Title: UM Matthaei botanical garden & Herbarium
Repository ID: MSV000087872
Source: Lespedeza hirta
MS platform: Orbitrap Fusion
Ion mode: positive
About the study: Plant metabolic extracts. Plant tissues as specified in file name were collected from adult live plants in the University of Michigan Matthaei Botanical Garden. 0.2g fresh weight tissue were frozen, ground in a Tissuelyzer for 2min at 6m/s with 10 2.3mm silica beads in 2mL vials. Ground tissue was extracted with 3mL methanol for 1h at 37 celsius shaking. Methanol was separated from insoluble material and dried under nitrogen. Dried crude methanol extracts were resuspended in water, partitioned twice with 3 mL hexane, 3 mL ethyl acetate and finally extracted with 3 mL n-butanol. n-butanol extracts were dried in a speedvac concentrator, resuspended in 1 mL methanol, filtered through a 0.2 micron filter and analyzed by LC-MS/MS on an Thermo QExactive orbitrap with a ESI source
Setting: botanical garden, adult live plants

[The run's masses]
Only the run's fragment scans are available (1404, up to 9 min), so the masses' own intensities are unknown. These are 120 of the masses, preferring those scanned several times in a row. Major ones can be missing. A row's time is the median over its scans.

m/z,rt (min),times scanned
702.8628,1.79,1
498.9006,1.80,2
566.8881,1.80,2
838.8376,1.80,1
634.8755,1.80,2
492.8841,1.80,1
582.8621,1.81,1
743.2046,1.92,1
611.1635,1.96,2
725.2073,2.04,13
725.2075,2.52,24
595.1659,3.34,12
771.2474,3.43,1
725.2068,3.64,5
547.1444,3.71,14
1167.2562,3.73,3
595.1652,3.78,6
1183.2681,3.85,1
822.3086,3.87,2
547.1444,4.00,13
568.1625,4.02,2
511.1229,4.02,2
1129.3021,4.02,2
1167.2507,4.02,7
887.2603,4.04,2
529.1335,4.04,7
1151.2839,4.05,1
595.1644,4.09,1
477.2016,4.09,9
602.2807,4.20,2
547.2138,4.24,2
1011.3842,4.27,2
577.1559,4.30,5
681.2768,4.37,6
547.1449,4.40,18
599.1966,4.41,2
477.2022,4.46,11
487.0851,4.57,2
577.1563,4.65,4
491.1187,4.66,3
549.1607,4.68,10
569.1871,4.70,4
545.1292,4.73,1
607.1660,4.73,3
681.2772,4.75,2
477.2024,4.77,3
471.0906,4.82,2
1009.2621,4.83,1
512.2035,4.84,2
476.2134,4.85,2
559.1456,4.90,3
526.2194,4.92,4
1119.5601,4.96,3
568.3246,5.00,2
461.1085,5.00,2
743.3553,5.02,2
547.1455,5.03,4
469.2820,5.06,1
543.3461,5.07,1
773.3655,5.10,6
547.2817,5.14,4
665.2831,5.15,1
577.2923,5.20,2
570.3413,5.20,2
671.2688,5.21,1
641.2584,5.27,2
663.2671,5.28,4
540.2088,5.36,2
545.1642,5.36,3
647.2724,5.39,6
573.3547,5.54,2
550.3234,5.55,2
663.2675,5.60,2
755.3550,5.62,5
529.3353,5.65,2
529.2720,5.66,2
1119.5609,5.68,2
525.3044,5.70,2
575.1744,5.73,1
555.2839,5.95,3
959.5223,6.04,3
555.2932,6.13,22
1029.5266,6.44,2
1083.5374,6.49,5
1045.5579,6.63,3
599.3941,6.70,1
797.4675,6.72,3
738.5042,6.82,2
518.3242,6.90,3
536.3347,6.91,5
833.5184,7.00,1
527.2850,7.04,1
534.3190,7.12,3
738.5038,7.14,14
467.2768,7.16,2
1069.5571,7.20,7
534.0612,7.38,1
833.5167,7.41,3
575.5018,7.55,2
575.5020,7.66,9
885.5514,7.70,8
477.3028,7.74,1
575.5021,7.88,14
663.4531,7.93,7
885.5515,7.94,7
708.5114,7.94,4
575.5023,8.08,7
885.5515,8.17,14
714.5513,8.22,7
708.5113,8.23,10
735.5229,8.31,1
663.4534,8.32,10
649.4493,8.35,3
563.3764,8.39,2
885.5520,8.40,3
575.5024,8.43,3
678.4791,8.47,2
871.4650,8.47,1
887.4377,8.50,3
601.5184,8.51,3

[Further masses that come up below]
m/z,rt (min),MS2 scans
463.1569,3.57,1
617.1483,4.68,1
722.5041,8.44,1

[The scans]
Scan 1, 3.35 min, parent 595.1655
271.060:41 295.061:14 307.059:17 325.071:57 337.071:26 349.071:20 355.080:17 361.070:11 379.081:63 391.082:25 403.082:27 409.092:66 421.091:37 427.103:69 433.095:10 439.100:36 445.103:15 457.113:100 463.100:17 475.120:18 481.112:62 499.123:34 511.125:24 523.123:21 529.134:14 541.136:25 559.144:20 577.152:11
[M+H]+ of Vicenin 2 (C27H30O15); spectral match. OC1C(c2c(O)c(C3OC(CO)C(O)C(O)C3O)c(O)c3c(=O)cc(-c4ccc(O)cc4)oc23)OC(CO)C(O)C1O. (Flavonoids).
Fragment ions: 559.144 C27H27O13+ (loss of 2 H2O) | 541.136 C27H25O12+ (loss of 3 H2O) | 523.123 C27H23O11+ | 511.125 C26H23O11+ | 499.123 C25H23O11+ | 481.112 C25H21O10+ | 457.113 C23H21O10+ (loss of C4H10O5) | 427.103 C22H19O9+ (loss of C5H12O6) | 337.071 C19H13O6+ | 325.071 C18H13O6+ | 295.061 C17H11O5+

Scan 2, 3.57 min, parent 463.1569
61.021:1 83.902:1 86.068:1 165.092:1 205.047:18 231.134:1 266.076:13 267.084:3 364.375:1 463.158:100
[M+Na]+ of C21H28O10; best candidate, uncertain: COc1cc(C(O)C(CO)Oc2c(OC)cc(C(O)C(O)CO)cc2OC)ccc1O. Confidence 0.59.
Candidates for C21H28O10 [M+Na]+, with the chance of each: COc1cc(C(O)C(CO)Oc2c(OC)cc(C(O)C(O)CO)cc2OC)ccc1O: 0.59 | other: 0.41
Fragment ions: 463.158 precursor | 267.084 C11H16NaO6+ (loss of C10H12O4) | 266.076 C11H15NaO6+• | 205.047 C9H10NaO4+ | 165.092 C10H13O2+

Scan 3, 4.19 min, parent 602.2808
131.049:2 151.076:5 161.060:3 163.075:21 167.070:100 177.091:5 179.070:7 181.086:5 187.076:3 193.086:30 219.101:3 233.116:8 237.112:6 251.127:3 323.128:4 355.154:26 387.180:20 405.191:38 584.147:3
[M+NH4]+ of C28H40O13; a weak lead is COc1cc(CC(CO)C(COC2OC(CO)C(O)C(O)C2O)Cc2cc(OC)c(O)c(OC)c2)cc(OC)c1O or something close to it. Confidence 0.51. Class: Lignan glycosides.
Candidates for C28H40O13 [M+NH4]+, with the chance of each: COc1cc(CC(CO)C(COC2OC(CO)C(O)C(O)C2O)Cc2cc(OC)c(O)c(OC)c2)cc(OC)c1O: 0.23 | COCC(Cc1cc(OC)c(O)c(OC)c1)C(COC1OC(CO)C(O)C(O)C1O)Cc1cc(O)c(O)c(OC)c1: 0.04 | COc1cc(CC(CO)C(CO)Cc2cc(OC)c(OC3OC(CO)C(O)C(O)C3O)c(OC)c2)cc(OC)c1O: 0.03 | other: 0.70
Fragment ions: 405.191 C22H29O7+ (loss of C6H15NO6) | 323.128 C20H19O4+ | 237.112 C13H17O4+ | 193.086 C11H13O3+ | 181.086 C10H13O3+ | 179.070 C10H11O3+ | 177.091 C11H13O2+ | 167.070 C9H11O3+ | 163.075 C10H11O2+ | 151.076 C9H11O2+

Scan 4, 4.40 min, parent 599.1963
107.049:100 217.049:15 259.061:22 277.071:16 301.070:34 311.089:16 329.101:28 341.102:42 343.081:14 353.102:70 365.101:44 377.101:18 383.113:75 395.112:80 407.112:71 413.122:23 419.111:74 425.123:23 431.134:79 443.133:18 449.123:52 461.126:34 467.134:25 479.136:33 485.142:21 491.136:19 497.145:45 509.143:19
[M+H]+ of C27H34O15, probably Phloretin + C-Hex, C-Hex, O=C(CCc1ccc(O)cc1)c1c(O)c(C2OC(CO)C(O)C(O)C2O)c(O)c(C2OC(CO)C(O)C(O)C2O)c1O. Confidence 0.75. Class: Linear 1,3-diarylpropanoids.
Candidates for C27H34O15 [M+H]+, with the chance of each: Phloretin + C-Hex, C-Hex, O=C(CCc1ccc(O)cc1)c1c(O)c(C2OC(CO)C(O)C(O)C2O)c(O)c(C2OC(CO)C(O)C(O)C2O)c1O: 0.75 | O=C(CCc1cc(C2OC(CO)C(O)C(O)C2O)c(O)c(C2OC(CO)C(O)C(O)C2O)c1)c1c(O)cc(O)cc1O: 0.04 | other: 0.21
Fragment ions: 509.143 C27H25O10+ | 497.145 C26H25O10+ | 479.136 C26H23O9+ | 467.134 C25H23O9+ | 449.123 C25H21O8+ | 431.134 C22H23O9+ (loss of C5H12O6) | 343.081 C18H15O7+ | 341.102 C19H17O6+ | 329.101 C18H17O6+ | 301.070 C16H13O6+ | 277.071 C14H13O6+ | 259.061 C14H11O5+ | 217.049 C12H9O4+ | 107.049 C7H7O+ hydroxybenzyl

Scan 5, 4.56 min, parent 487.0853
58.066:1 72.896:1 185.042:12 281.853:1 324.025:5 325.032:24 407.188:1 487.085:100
[M+Na]+ of C21H20O12; a weak lead is Hyperoside, O=c1c(OC2OC(CO)C(O)C(O)C2O)c(-c2ccc(O)c(O)c2)oc2cc(O)cc(O)c12 or something close to it. Confidence 0.64. Class: Flavonoids.
Fragment ions: 487.085 precursor | 325.032 C15H10NaO7+ (loss of C6H10O5) | 324.025 C15H9NaO7+• | 185.042 C6H10NaO5+

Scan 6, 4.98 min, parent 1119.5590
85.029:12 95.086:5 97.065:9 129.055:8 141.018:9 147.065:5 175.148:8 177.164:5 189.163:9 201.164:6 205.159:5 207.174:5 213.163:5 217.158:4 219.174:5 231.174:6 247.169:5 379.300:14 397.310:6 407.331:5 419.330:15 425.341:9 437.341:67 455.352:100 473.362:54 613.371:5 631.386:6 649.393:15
[M+H]+ of C54H86O24; a weak lead is CC1OC(OC2C(OC3C(OC4CCC5(C)C(CCC6(C)C5CC=C5C7CC(C)(COC8OC(CO)C(O)C(O)C8O)CC(=O)C7(C)CCC56C)C4(C)CO)OC(C(=O)O)C(O)C3O)OC(CO)C(O)C2O)C(O)C(O)C1O or something close to it. Confidence 0.51. Class: Prenol lipids.
Candidates for C54H86O24 [M+H]+, with the chance of each: CC1OC(OC2C(OC3C(OC4CCC5(C)C(CCC6(C)C5CC=C5C7CC(C)(COC8OC(CO)C(O)C(O)C8O)CC(=O)C7(C)CCC56C)C4(C)CO)OC(C(=O)O)C(O)C3O)OC(CO)C(O)C2O)C(O)C(O)C1O: 0.11 | other: 0.89
Fragment ions: 649.393 C36H57O10+ | 631.386 C36H55O9+ | 473.362 C30H49O4+ | 455.352 C30H47O3+ | 437.341 C30H45O2+ | 425.341 C29H45O2+ | 407.331 C29H43O+ | 397.310 C27H41O2+ | 379.300 C27H39O+ | 247.169 C16H23O2+ | 231.174 C16H23O+ | 219.174 C15H23O+ | 217.158 C15H21O+ | 213.163 C16H21+ | 207.174 C14H23O+ | 205.159 C14H21O+ | 201.164 C15H21+ | 189.163 C14H21+ | 177.164 C13H21+ | 175.148 C13H19+ | 147.065 C6H11O4+ | 141.018 C6H5O4+ | 129.055 C6H9O3+ | 97.065 C6H9O+ | 95.086 C7H11+ | 85.029 C4H5O2+

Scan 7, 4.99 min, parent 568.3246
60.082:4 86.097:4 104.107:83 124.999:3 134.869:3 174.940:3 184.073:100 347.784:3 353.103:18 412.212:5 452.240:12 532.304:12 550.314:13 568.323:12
Tentatively the lipid PC 18:1;O2 (C26H50NO10P, [M+H]+). Confidence 0.81.
Fragment ions: 568.323 precursor | 550.314 C26H49NO9P+ (loss of H2O) | 532.304 C26H47NO8P+ (loss of 2 H2O) | 452.240 C20H39NO8P+ (loss of C6H12O2) | 184.073 C5H15NO4P+ | 104.107 C5H14NO+ | 86.097 C5H12N+

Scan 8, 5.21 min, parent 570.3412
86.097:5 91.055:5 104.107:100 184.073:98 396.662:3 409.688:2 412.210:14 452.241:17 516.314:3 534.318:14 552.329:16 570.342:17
Tentatively the lipid LPC 18:1;O3 (C26H52NO10P, [M+H]+). Confidence 0.94.
Fragment ions: 570.342 precursor | 552.329 C26H51NO9P+ (loss of H2O) | 534.318 C26H49NO8P+ (loss of 2 H2O) | 452.241 C20H39NO8P+ (loss of C6H14O2) | 412.210 C17H35NO8P+ (loss of C9H18O2) | 184.073 C5H15NO4P+ | 104.107 C5H14NO+ | 91.055 C7H7+ | 86.097 C5H12N+

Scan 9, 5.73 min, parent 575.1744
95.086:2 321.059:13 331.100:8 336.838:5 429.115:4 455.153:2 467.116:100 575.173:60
Likely benzyl 2-neohesperidosyloxy-6-hydroxybenzoate, CC1OC(OC2C(Oc3cccc(O)c3C(=O)OCc3ccccc3)OC(CO)C(O)C2O)C(O)C(O)C1O or a close isomer (C26H32O13, [M+Na]+). Confidence 0.79. Class: Organooxygen compounds.
Candidates for C26H32O13 [M+Na]+, with the chance of each: benzyl 2-neohesperidosyloxy-6-hydroxybenzoate, CC1OC(OC2C(Oc3cccc(O)c3C(=O)OCc3ccccc3)OC(CO)C(O)C2O)C(O)C(O)C1O: 0.11 | other: 0.89
Fragment ions: 575.173 precursor | 467.116 C19H24NaO12+ (loss of C7H8O) | 429.115 C20H22NaO9+ (loss of C6H10O4) | 331.100 C12H20NaO9+ | 321.059 C13H14NaO8+

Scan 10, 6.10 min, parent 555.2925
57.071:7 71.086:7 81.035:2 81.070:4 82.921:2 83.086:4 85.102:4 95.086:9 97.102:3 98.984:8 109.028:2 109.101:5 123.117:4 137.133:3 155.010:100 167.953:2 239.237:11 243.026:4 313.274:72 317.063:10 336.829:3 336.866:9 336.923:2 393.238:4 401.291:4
Tentatively the lipid LPI 16:0 (C25H49O12P, [M+H-H2O]+). Confidence 0.68.
Fragment ions: 401.291 C22H41O6+ (loss of C3H7O5P) | 317.063 C9H18O10P+ | 313.274 C19H37O3+ | 243.026 C6H12O8P+ | 239.237 C16H31O+ | 155.010 C3H8O5P+ | 109.101 C8H13+ | 98.984 H4O4P+ | 95.086 C7H11+ | 85.102 C6H13+ | 71.086 C5H11+ | 57.071 C4H9+

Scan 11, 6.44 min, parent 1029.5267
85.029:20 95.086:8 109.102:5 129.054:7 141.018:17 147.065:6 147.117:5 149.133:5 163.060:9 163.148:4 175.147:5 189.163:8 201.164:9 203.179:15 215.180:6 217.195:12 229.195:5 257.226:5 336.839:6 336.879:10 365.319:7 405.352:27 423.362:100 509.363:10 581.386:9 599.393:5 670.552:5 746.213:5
Likely Pisumsaponin I, CC1OC(OC2C(OC3C(OC4CCC5(C)C(CCC6(C)C5CC=C5C7CC(C)(C)CC(OC(=O)CC(=O)O)C7(C)CCC56C)C4(C)CO)OC(C(=O)O)C(O)C3O)OC(CO)C(O)C2O)C(O)C(O)C1O or a close isomer (C51H80O21, [M+H]+). Confidence 0.81. Class: Prenol lipids.
Candidates for C51H80O21 [M+H]+, with the chance of each: Pisumsaponin I, CC1OC(OC2C(OC3C(OC4CCC5(C)C(CCC6(C)C5CC=C5C7CC(C)(C)CC(OC(=O)CC(=O)O)C7(C)CCC56C)C4(C)CO)OC(C(=O)O)C(O)C3O)OC(CO)C(O)C2O)C(O)C(O)C1O: 0.08 | 3-(4'O-Malonyl)Rha(1-2)Gal(1-2)GluA-Soyasaponenol B( NMR), CC1OC(OC2C(OC3C(OC4CCC5(C)C(CCC6(C)C5CC=C5C7CC(C)(C)CC(O)C7(C)CCC56C)C4(C)CO)OC(C(=O)O)C(O)C3O)OC(CO)C(O)C2O)C(O)C(O)C1OC(=O)CC(=O)O: 0.06 | other: 0.86
Fragment ions: 599.393 C36H55O7+ | 581.386 C36H53O6+ | 509.363 C33H49O4+ | 423.362 C30H47O+ | 405.352 C30H45+ | 257.226 C19H29+ | 229.195 C17H25+ | 217.195 C16H25+ | 215.180 C16H23+ | 203.179 C15H23+ | 201.164 C15H21+ | 189.163 C14H21+ | 175.147 C13H19+ | 163.148 C12H19+ | 163.060 C6H11O5+ | 149.133 C11H17+ | 147.117 C11H15+ | 147.065 C6H11O4+ | 141.018 C6H5O4+ | 129.054 C6H9O3+ | 109.102 C8H13+ | 95.086 C7H11+ | 85.029 C4H5O2+

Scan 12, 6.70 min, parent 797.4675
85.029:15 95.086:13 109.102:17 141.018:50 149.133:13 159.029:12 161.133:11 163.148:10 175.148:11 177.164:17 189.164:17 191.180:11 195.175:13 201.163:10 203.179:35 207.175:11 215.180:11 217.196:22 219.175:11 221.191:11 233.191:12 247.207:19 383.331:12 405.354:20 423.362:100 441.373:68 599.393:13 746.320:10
[M+H]+ of C42H68O14; a weak lead is Soyasaponin III, CC1(C)CC(O)C2(C)CCC3(C)C(=CCC4C5(C)CCC(OC6OC(C(=O)O)C(O)C(O)C6OC6OC(CO)C(O)C(O)C6O)C(C)(CO)C5CCC43C)C2C1 or something close to it. Confidence 0.65. Class: Prenol lipids.
Fragment ions: 599.393 C36H55O7+ (loss of C6H14O7) | 441.373 C30H49O2+ | 423.362 C30H47O+ | 383.331 C27H43O+ | 233.191 C16H25O+ | 221.191 C15H25O+ | 219.175 C15H23O+ | 217.196 C16H25+ | 215.180 C16H23+ | 207.175 C14H23O+ | 203.179 C15H23+ | 201.163 C15H21+ | 195.175 C13H23O+ | 191.180 C14H23+ | 189.164 C14H21+ | 177.164 C13H21+ | 175.148 C13H19+ | 163.148 C12H19+ | 161.133 C12H17+ | 159.029 C6H7O5+ | 149.133 C11H17+ | 141.018 C6H5O4+ | 109.102 C8H13+ | 95.086 C7H11+ | 85.029 C4H5O2+

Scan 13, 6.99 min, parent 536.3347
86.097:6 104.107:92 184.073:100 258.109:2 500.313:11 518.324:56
Tentatively the lipid LPC 18:2;O (C26H50NO8P, [M+H]+). Confidence 0.95.
Fragment ions: 518.324 C26H49NO7P+ (loss of H2O) | 500.313 C26H47NO6P+ (loss of 2 H2O) | 184.073 C5H15NO4P+ | 104.107 C5H14NO+ | 86.097 C5H12N+

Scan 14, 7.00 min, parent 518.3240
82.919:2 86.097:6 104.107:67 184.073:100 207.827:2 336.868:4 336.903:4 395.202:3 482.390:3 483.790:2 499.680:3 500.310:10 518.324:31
Appears at about the same time as scan 13, and the two masses fit one molecule, C26H50NO8P, as [M+H]+ there and [M+H-H2O]+ here. Without that clue: [M+H]+ of LPC 18:3, C26H48NO7P (rule-based lipid annotation).
Fragment ions: 518.324 precursor | 184.073 C5H15NO4P+ | 104.107 C5H14NO+ | 86.097 C5H12N+

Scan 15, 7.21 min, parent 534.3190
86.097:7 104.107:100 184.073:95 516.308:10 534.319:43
Probably PC 18:2, C26H48NO8P, as [M+H]+. Confidence 0.88.
Fragment ions: 534.319 precursor | 516.308 C26H47NO7P+ (loss of H2O) | 184.073 C5H15NO4P+ | 104.107 C5H14NO+ | 86.097 C5H12N+

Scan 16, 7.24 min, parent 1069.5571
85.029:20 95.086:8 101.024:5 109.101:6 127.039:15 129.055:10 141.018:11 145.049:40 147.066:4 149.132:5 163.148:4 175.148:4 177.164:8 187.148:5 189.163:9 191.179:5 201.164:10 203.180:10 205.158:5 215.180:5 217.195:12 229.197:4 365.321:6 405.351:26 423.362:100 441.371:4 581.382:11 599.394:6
Likely Soyasaponin bg, CC1=C(O)C(=O)CC(OC2CC(C)(C)CC3C4=CCC5C6(C)CCC(OC7OC(C(=O)O)C(O)C(O)C7OC7OC(CO)C(O)C(O)C7OC7OC(C)C(O)C(O)C7O)C(C)(CO)C6CCC5(C)C4(C)CCC23C)O1 or a close isomer (C54H84O21, [M+H]+). Confidence 0.83.
Candidates, with the chance of each: Soyasaponin bg, CC1=C(O)C(=O)CC(OC2CC(C)(C)CC3C4=CCC5C6(C)CCC(OC7OC(C(=O)O)C(O)C(O)C7OC7OC(CO)C(O)C(O)C7OC7OC(C)C(O)C(O)C7O)C(C)(CO)C6CCC5(C)C4(C)CCC23C)O1 as [M+H]+: 0.20 | Primulic acid, CC1OC(OC2C(OC3CCC4(C)C(CCC5(C)C4CC=C4C6CC(C)(C)CCC6(CO)C(O)CC45C)C3(C)C)OC(C(=O)O)C(OC3OC(COC4OC(CO)C(O)C(O)C4O)C(O)C(O)C3O)C2O)C(O)C(O)C1O as [M+H-2H2O]+: 0.03 | other: 0.77
Fragment ions: 599.394 C36H55O7+ | 441.371 C30H49O2+ | 423.362 C30H47O+ | 405.351 C30H45+ | 365.321 C27H41+ | 217.195 C16H25+ | 215.180 C16H23+ | 205.158 C14H21O+ | 203.180 C15H23+ | 201.164 C15H21+ | 191.179 C14H23+ | 189.163 C14H21+ | 187.148 C14H19+ | 177.164 C13H21+ | 163.148 C12H19+ | 149.132 C11H17+ | 147.066 C6H11O4+ | 145.049 C6H9O4+ | 141.018 C6H5O4+ | 129.055 C6H9O3+ | 127.039 C6H7O3+ | 109.101 C8H13+ | 101.024 C4H5O3+ | 95.086 C7H11+ | 85.029 C4H5O2+

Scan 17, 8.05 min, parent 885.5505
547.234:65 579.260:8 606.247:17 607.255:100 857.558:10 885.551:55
[M+H]+ of C55H72N4O6; a weak lead is Pheophytin-b, C=Cc1c(C)c2cc3nc(c4c5[nH]c(cc6nc(cc1[nH]2)C(C=O)=C6CC)c(C)c5C(=O)C4C(=O)OC)C(CCC(=O)OCC=C(C)CCCC(C)CCCC(C)CCCC(C)C)C3C or something close to it. Confidence 0.67. Class: Tetrapyrroles and derivatives.
Fragment ions: 885.551 precursor | 857.558 C54H73N4O5+ (loss of CO) | 607.255 C35H35N4O6+ | 606.247 C35H34N4O6+• | 579.260 C34H35N4O5+ | 547.234 C33H31N4O4+

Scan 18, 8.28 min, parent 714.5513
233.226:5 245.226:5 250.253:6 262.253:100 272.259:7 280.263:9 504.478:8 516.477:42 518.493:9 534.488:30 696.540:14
Tentatively the lipid HexCer 34:2;O3 (C40H75NO9, [M+H]+). Confidence 0.62.
Fragment ions: 696.540 C40H74NO8+ (loss of H2O) | 534.488 C34H64NO3+ (loss of C6H12O6) | 518.493 C34H64NO2+ (loss of C6H12O7) | 516.477 C34H62NO2+ (loss of C6H14O7) | 504.478 C33H62NO2+ | 280.263 C18H34NO+ | 272.259 C16H34NO2+ | 262.253 C18H32N+ | 250.253 C17H32N+ | 245.226 C18H29+ | 233.226 C17H29+

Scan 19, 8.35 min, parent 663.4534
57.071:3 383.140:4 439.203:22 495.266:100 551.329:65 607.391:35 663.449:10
[M+H]+, C42H63O4P, CC(C)(C)c1ccc(OP(=O)(Oc2ccc(C(C)(C)C)cc2C(C)(C)C)Oc2ccc(C(C)(C)C)cc2C(C)(C)C)c(C(C)(C)C)c1, Tris(2,4-di-tert-butylphenyl)phosphate [level 2]. Class: Organic acids and derivatives / Organic phosphoric acids and derivatives.
Fragment ions: 663.449 precursor | 607.391 C38H56O4P+ (loss of C4H8) | 551.329 C34H48O4P+ (loss of C8H16) | 495.266 C30H40O4P+ (loss of C12H24) | 439.203 C26H32O4P+ | 383.140 C22H24O4P+

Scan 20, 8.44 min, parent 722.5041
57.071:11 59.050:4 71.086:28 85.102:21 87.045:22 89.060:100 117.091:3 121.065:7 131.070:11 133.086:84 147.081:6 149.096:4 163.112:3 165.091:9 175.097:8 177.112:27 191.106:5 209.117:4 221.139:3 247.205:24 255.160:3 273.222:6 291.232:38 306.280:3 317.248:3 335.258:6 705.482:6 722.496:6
[M+NH4]+ of C37H68O12; a weak lead is CCCCCCCCCc1ccc(OCCOCCOCCOCCOCCOCCOCCOCCOCCOCCOCCO)cc1 or something close to it. Confidence 0.52. Class: Phenol ethers.
Candidates for C37H68O12 [M+NH4]+, with the chance of each: CCCCCCCCCc1ccc(OCCOCCOCCOCCOCCOCCOCCOCCOCCOCCOCCO)cc1: 0.37 | CCCCCCC(C)(C)c1ccc(OCCOCCOCCOCCOCCOCCOCCOCCOCCOCCOCCO)cc1: 0.11 | CCC(C)CCC(CC)c1ccc(OCCOCCOCCOCCOCCOCCOCCOCCOCCOCCOCCO)cc1: 0.06 | other: 0.46
Fragment ions: 335.258 C21H35O3+ | 291.232 C19H31O2+ | 273.222 C19H29O+ | 247.205 C17H27O+ | 209.117 C12H17O3+ | 191.106 C12H15O2+ | 177.112 C8H17O4+ | 175.097 C8H15O4+ | 165.091 C10H13O2+ | 147.081 C10H11O+ | 133.086 C6H13O3+ | 131.070 C6H11O3+ | 121.065 C8H9O+ | 89.060 C4H9O2+ | 87.045 C4H7O2+ | 85.102 C6H13+ | 71.086 C5H11+ | 57.071 C4H9+

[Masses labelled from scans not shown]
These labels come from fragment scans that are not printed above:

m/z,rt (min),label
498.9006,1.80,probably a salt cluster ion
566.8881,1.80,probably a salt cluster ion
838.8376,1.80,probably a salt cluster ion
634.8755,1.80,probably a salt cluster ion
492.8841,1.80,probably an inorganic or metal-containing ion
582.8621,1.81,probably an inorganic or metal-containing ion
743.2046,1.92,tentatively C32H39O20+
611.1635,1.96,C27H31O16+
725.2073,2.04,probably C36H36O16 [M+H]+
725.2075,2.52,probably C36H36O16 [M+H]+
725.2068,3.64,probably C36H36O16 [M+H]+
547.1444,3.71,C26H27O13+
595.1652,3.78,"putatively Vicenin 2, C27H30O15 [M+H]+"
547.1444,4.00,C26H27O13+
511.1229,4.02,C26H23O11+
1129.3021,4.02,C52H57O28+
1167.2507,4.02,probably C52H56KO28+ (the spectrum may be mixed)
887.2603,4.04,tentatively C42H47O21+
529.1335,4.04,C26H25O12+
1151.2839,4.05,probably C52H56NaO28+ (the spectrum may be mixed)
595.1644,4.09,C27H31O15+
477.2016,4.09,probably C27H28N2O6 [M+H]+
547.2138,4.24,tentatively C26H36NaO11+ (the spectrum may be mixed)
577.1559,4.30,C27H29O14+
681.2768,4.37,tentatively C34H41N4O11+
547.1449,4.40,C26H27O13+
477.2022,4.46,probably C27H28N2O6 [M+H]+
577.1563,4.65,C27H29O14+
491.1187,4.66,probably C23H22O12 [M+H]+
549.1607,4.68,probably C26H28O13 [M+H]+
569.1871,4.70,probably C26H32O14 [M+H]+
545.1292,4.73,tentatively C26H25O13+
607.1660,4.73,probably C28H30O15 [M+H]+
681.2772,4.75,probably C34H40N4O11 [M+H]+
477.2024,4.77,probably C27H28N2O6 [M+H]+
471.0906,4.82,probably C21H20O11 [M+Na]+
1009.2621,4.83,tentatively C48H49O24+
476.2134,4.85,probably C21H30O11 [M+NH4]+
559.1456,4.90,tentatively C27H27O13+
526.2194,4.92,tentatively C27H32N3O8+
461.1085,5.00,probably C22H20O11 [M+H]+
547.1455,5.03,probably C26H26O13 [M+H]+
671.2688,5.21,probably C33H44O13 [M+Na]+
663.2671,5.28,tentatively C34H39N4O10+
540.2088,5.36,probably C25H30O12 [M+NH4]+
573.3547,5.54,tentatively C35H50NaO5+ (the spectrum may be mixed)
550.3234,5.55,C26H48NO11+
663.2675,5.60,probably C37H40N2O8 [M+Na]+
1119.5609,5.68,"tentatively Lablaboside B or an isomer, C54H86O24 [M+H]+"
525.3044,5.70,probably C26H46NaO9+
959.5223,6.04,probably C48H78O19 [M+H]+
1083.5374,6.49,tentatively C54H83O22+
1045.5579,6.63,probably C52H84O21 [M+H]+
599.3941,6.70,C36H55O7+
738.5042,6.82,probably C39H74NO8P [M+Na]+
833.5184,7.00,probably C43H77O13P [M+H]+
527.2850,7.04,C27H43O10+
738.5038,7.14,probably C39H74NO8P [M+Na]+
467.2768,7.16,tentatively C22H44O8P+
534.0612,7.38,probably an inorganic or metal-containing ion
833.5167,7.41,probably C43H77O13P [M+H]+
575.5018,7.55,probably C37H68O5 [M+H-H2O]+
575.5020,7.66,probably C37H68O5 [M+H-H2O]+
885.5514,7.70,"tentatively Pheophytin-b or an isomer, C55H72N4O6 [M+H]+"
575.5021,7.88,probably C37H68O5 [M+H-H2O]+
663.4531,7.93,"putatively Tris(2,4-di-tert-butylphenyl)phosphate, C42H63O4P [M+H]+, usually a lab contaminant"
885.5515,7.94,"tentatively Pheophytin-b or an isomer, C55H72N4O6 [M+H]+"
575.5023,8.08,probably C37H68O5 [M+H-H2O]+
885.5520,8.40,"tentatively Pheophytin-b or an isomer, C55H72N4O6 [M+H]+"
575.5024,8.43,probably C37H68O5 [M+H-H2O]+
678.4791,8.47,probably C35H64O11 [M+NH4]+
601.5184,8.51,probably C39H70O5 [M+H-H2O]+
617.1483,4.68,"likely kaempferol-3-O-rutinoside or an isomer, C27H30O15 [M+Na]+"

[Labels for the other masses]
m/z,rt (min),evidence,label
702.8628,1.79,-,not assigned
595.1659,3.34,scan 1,"putatively Vicenin 2, C27H30O15 [M+H]+"
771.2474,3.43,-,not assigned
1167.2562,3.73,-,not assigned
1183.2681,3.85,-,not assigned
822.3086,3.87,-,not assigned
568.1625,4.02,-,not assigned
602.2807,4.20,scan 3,"tentatively COc1cc(CC(CO)C(COC2OC(CO)C(O)C(O)C2O)Cc2cc(OC)c(O)c(OC)c2)cc(OC)c1O or an isomer, C28H40O13 [M+NH4]+"
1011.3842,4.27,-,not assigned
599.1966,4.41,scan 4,"likely Phloretin + C-Hex, C-Hex, C27H34O15 [M+H]+"
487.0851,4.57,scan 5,"tentatively Hyperoside or an isomer, C21H20O12 [M+Na]+"
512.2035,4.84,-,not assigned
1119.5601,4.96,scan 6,"tentatively CC1OC(OC2C(OC3C(OC4CCC5(C)C(CCC6(C)C5CC=C5C7CC(C)(COC8OC(CO)C(O)C(O)C8O)CC(=O)C7(C)CCC56C)C4(C)CO)OC(C(=O)O)C(O)C3O)OC(CO)C(O)C2O)C(O)C(O)C1O or an isomer, C54H86O24 [M+H]+"
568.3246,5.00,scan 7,"tentatively PC 18:1;O2, C26H50NO10P [M+H]+"
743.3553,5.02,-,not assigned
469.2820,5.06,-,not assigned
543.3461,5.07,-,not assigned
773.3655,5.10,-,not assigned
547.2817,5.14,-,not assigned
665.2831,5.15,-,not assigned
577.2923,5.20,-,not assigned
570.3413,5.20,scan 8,"tentatively LPC 18:1;O3, C26H52NO10P [M+H]+"
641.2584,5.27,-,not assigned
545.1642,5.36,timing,probably [M+Na]+ of the molecule that gives 540.2088 (C25H30O12)
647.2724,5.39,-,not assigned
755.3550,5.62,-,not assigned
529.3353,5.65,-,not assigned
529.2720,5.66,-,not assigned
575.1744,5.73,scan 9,"likely benzyl 2-neohesperidosyloxy-6-hydroxybenzoate or an isomer, C26H32O13 [M+Na]+"
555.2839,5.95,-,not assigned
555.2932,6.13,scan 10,"tentatively LPI 16:0, C25H49O12P [M+H-H2O]+"
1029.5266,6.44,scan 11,"likely Pisumsaponin I or an isomer, C51H80O21 [M+H]+"
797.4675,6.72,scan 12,"tentatively Soyasaponin III or an isomer, C42H68O14 [M+H]+"
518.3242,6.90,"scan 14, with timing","LPC 18:3, C26H48NO7P [M+H]+, though it may just be [M+H-H2O]+ of the molecule that gives 536.3347 (tentatively LPC 18:2;O)"
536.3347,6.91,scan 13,"tentatively LPC 18:2;O, C26H50NO8P [M+H]+"
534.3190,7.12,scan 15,"likely PC 18:2, C26H48NO8P [M+H]+"
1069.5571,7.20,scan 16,"likely Soyasaponin bg or an isomer, C54H84O21 [M+H]+"
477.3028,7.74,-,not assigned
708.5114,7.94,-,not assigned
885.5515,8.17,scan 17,"tentatively Pheophytin-b or an isomer, C55H72N4O6 [M+H]+"
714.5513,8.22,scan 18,"tentatively HexCer 34:2;O3, C40H75NO9 [M+H]+"
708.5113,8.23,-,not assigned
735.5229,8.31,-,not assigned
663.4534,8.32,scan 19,"putatively Tris(2,4-di-tert-butylphenyl)phosphate, C42H63O4P [M+H]+, usually a lab contaminant"
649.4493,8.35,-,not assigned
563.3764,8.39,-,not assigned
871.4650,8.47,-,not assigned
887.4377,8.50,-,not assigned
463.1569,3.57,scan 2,"tentatively COc1cc(C(O)C(CO)Oc2c(OC)cc(C(O)C(O)CO)cc2OC)ccc1O, C21H28O10 [M+Na]+"
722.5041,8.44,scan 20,"tentatively CCCCCCCCCc1ccc(OCCOCCOCCOCCOCCOCCOCCOCCOCCOCCOCCO)cc1 or an isomer, C37H68O12 [M+NH4]+, usually a lab contaminant"

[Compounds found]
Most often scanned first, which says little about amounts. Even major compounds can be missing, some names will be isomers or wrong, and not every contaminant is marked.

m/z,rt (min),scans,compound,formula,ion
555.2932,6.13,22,tentatively LPI 16:0,C25H49O12P,[M+H-H2O]+
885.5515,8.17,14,tentatively Pheophytin-b or an isomer,C55H72N4O6,[M+H]+
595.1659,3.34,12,putatively Vicenin 2,C27H30O15,[M+H]+
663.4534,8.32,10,"putatively Tris(2,4-di-tert-butylphenyl)phosphate, usually a lab contaminant",C42H63O4P,[M+H]+
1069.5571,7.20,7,likely Soyasaponin bg or an isomer,C54H84O21,[M+H]+
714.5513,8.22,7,tentatively HexCer 34:2;O3,C40H75NO9,[M+H]+
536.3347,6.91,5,tentatively LPC 18:2;O,C26H50NO8P,[M+H]+
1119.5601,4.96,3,tentatively CC1OC(OC2C(OC3C(OC4CCC5(C)C(CCC6(C)C5CC=C5C7CC(C)(COC8OC(CO)C(O)C(O)C8O)CC(=O)C7(C)CCC56C)C4(C)CO)OC(C(=O)O)C(O)C3O)OC(CO)C(O)C2O)C(O)C(O)C1O or an isomer,C54H86O24,[M+H]+
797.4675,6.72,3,tentatively Soyasaponin III or an isomer,C42H68O14,[M+H]+
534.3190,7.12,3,likely PC 18:2,C26H48NO8P,[M+H]+
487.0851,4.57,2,tentatively Hyperoside or an isomer,C21H20O12,[M+Na]+
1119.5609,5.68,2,tentatively Lablaboside B or an isomer,C54H86O24,[M+H]+
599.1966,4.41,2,"likely Phloretin + C-Hex, C-Hex",C27H34O15,[M+H]+
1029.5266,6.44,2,likely Pisumsaponin I or an isomer,C51H80O21,[M+H]+
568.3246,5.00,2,tentatively PC 18:1;O2,C26H50NO10P,[M+H]+
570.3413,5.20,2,tentatively LPC 18:1;O3,C26H52NO10P,[M+H]+
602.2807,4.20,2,tentatively COc1cc(CC(CO)C(COC2OC(CO)C(O)C(O)C2O)Cc2cc(OC)c(O)c(OC)c2)cc(OC)c1O or an isomer,C28H40O13,[M+NH4]+
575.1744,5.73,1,likely benzyl 2-neohesperidosyloxy-6-hydroxybenzoate or an isomer,C26H32O13,[M+Na]+
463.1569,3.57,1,tentatively COc1cc(C(O)C(CO)Oc2c(OC)cc(C(O)C(O)CO)cc2OC)ccc1O,C21H28O10,[M+Na]+
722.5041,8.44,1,"tentatively CCCCCCCCCc1ccc(OCCOCCOCCOCCOCCOCCOCCOCCOCCOCCOCCO)cc1 or an isomer, usually a lab contaminant",C37H68O12,[M+NH4]+
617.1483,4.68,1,likely kaempferol-3-O-rutinoside or an isomer,C27H30O15,[M+Na]+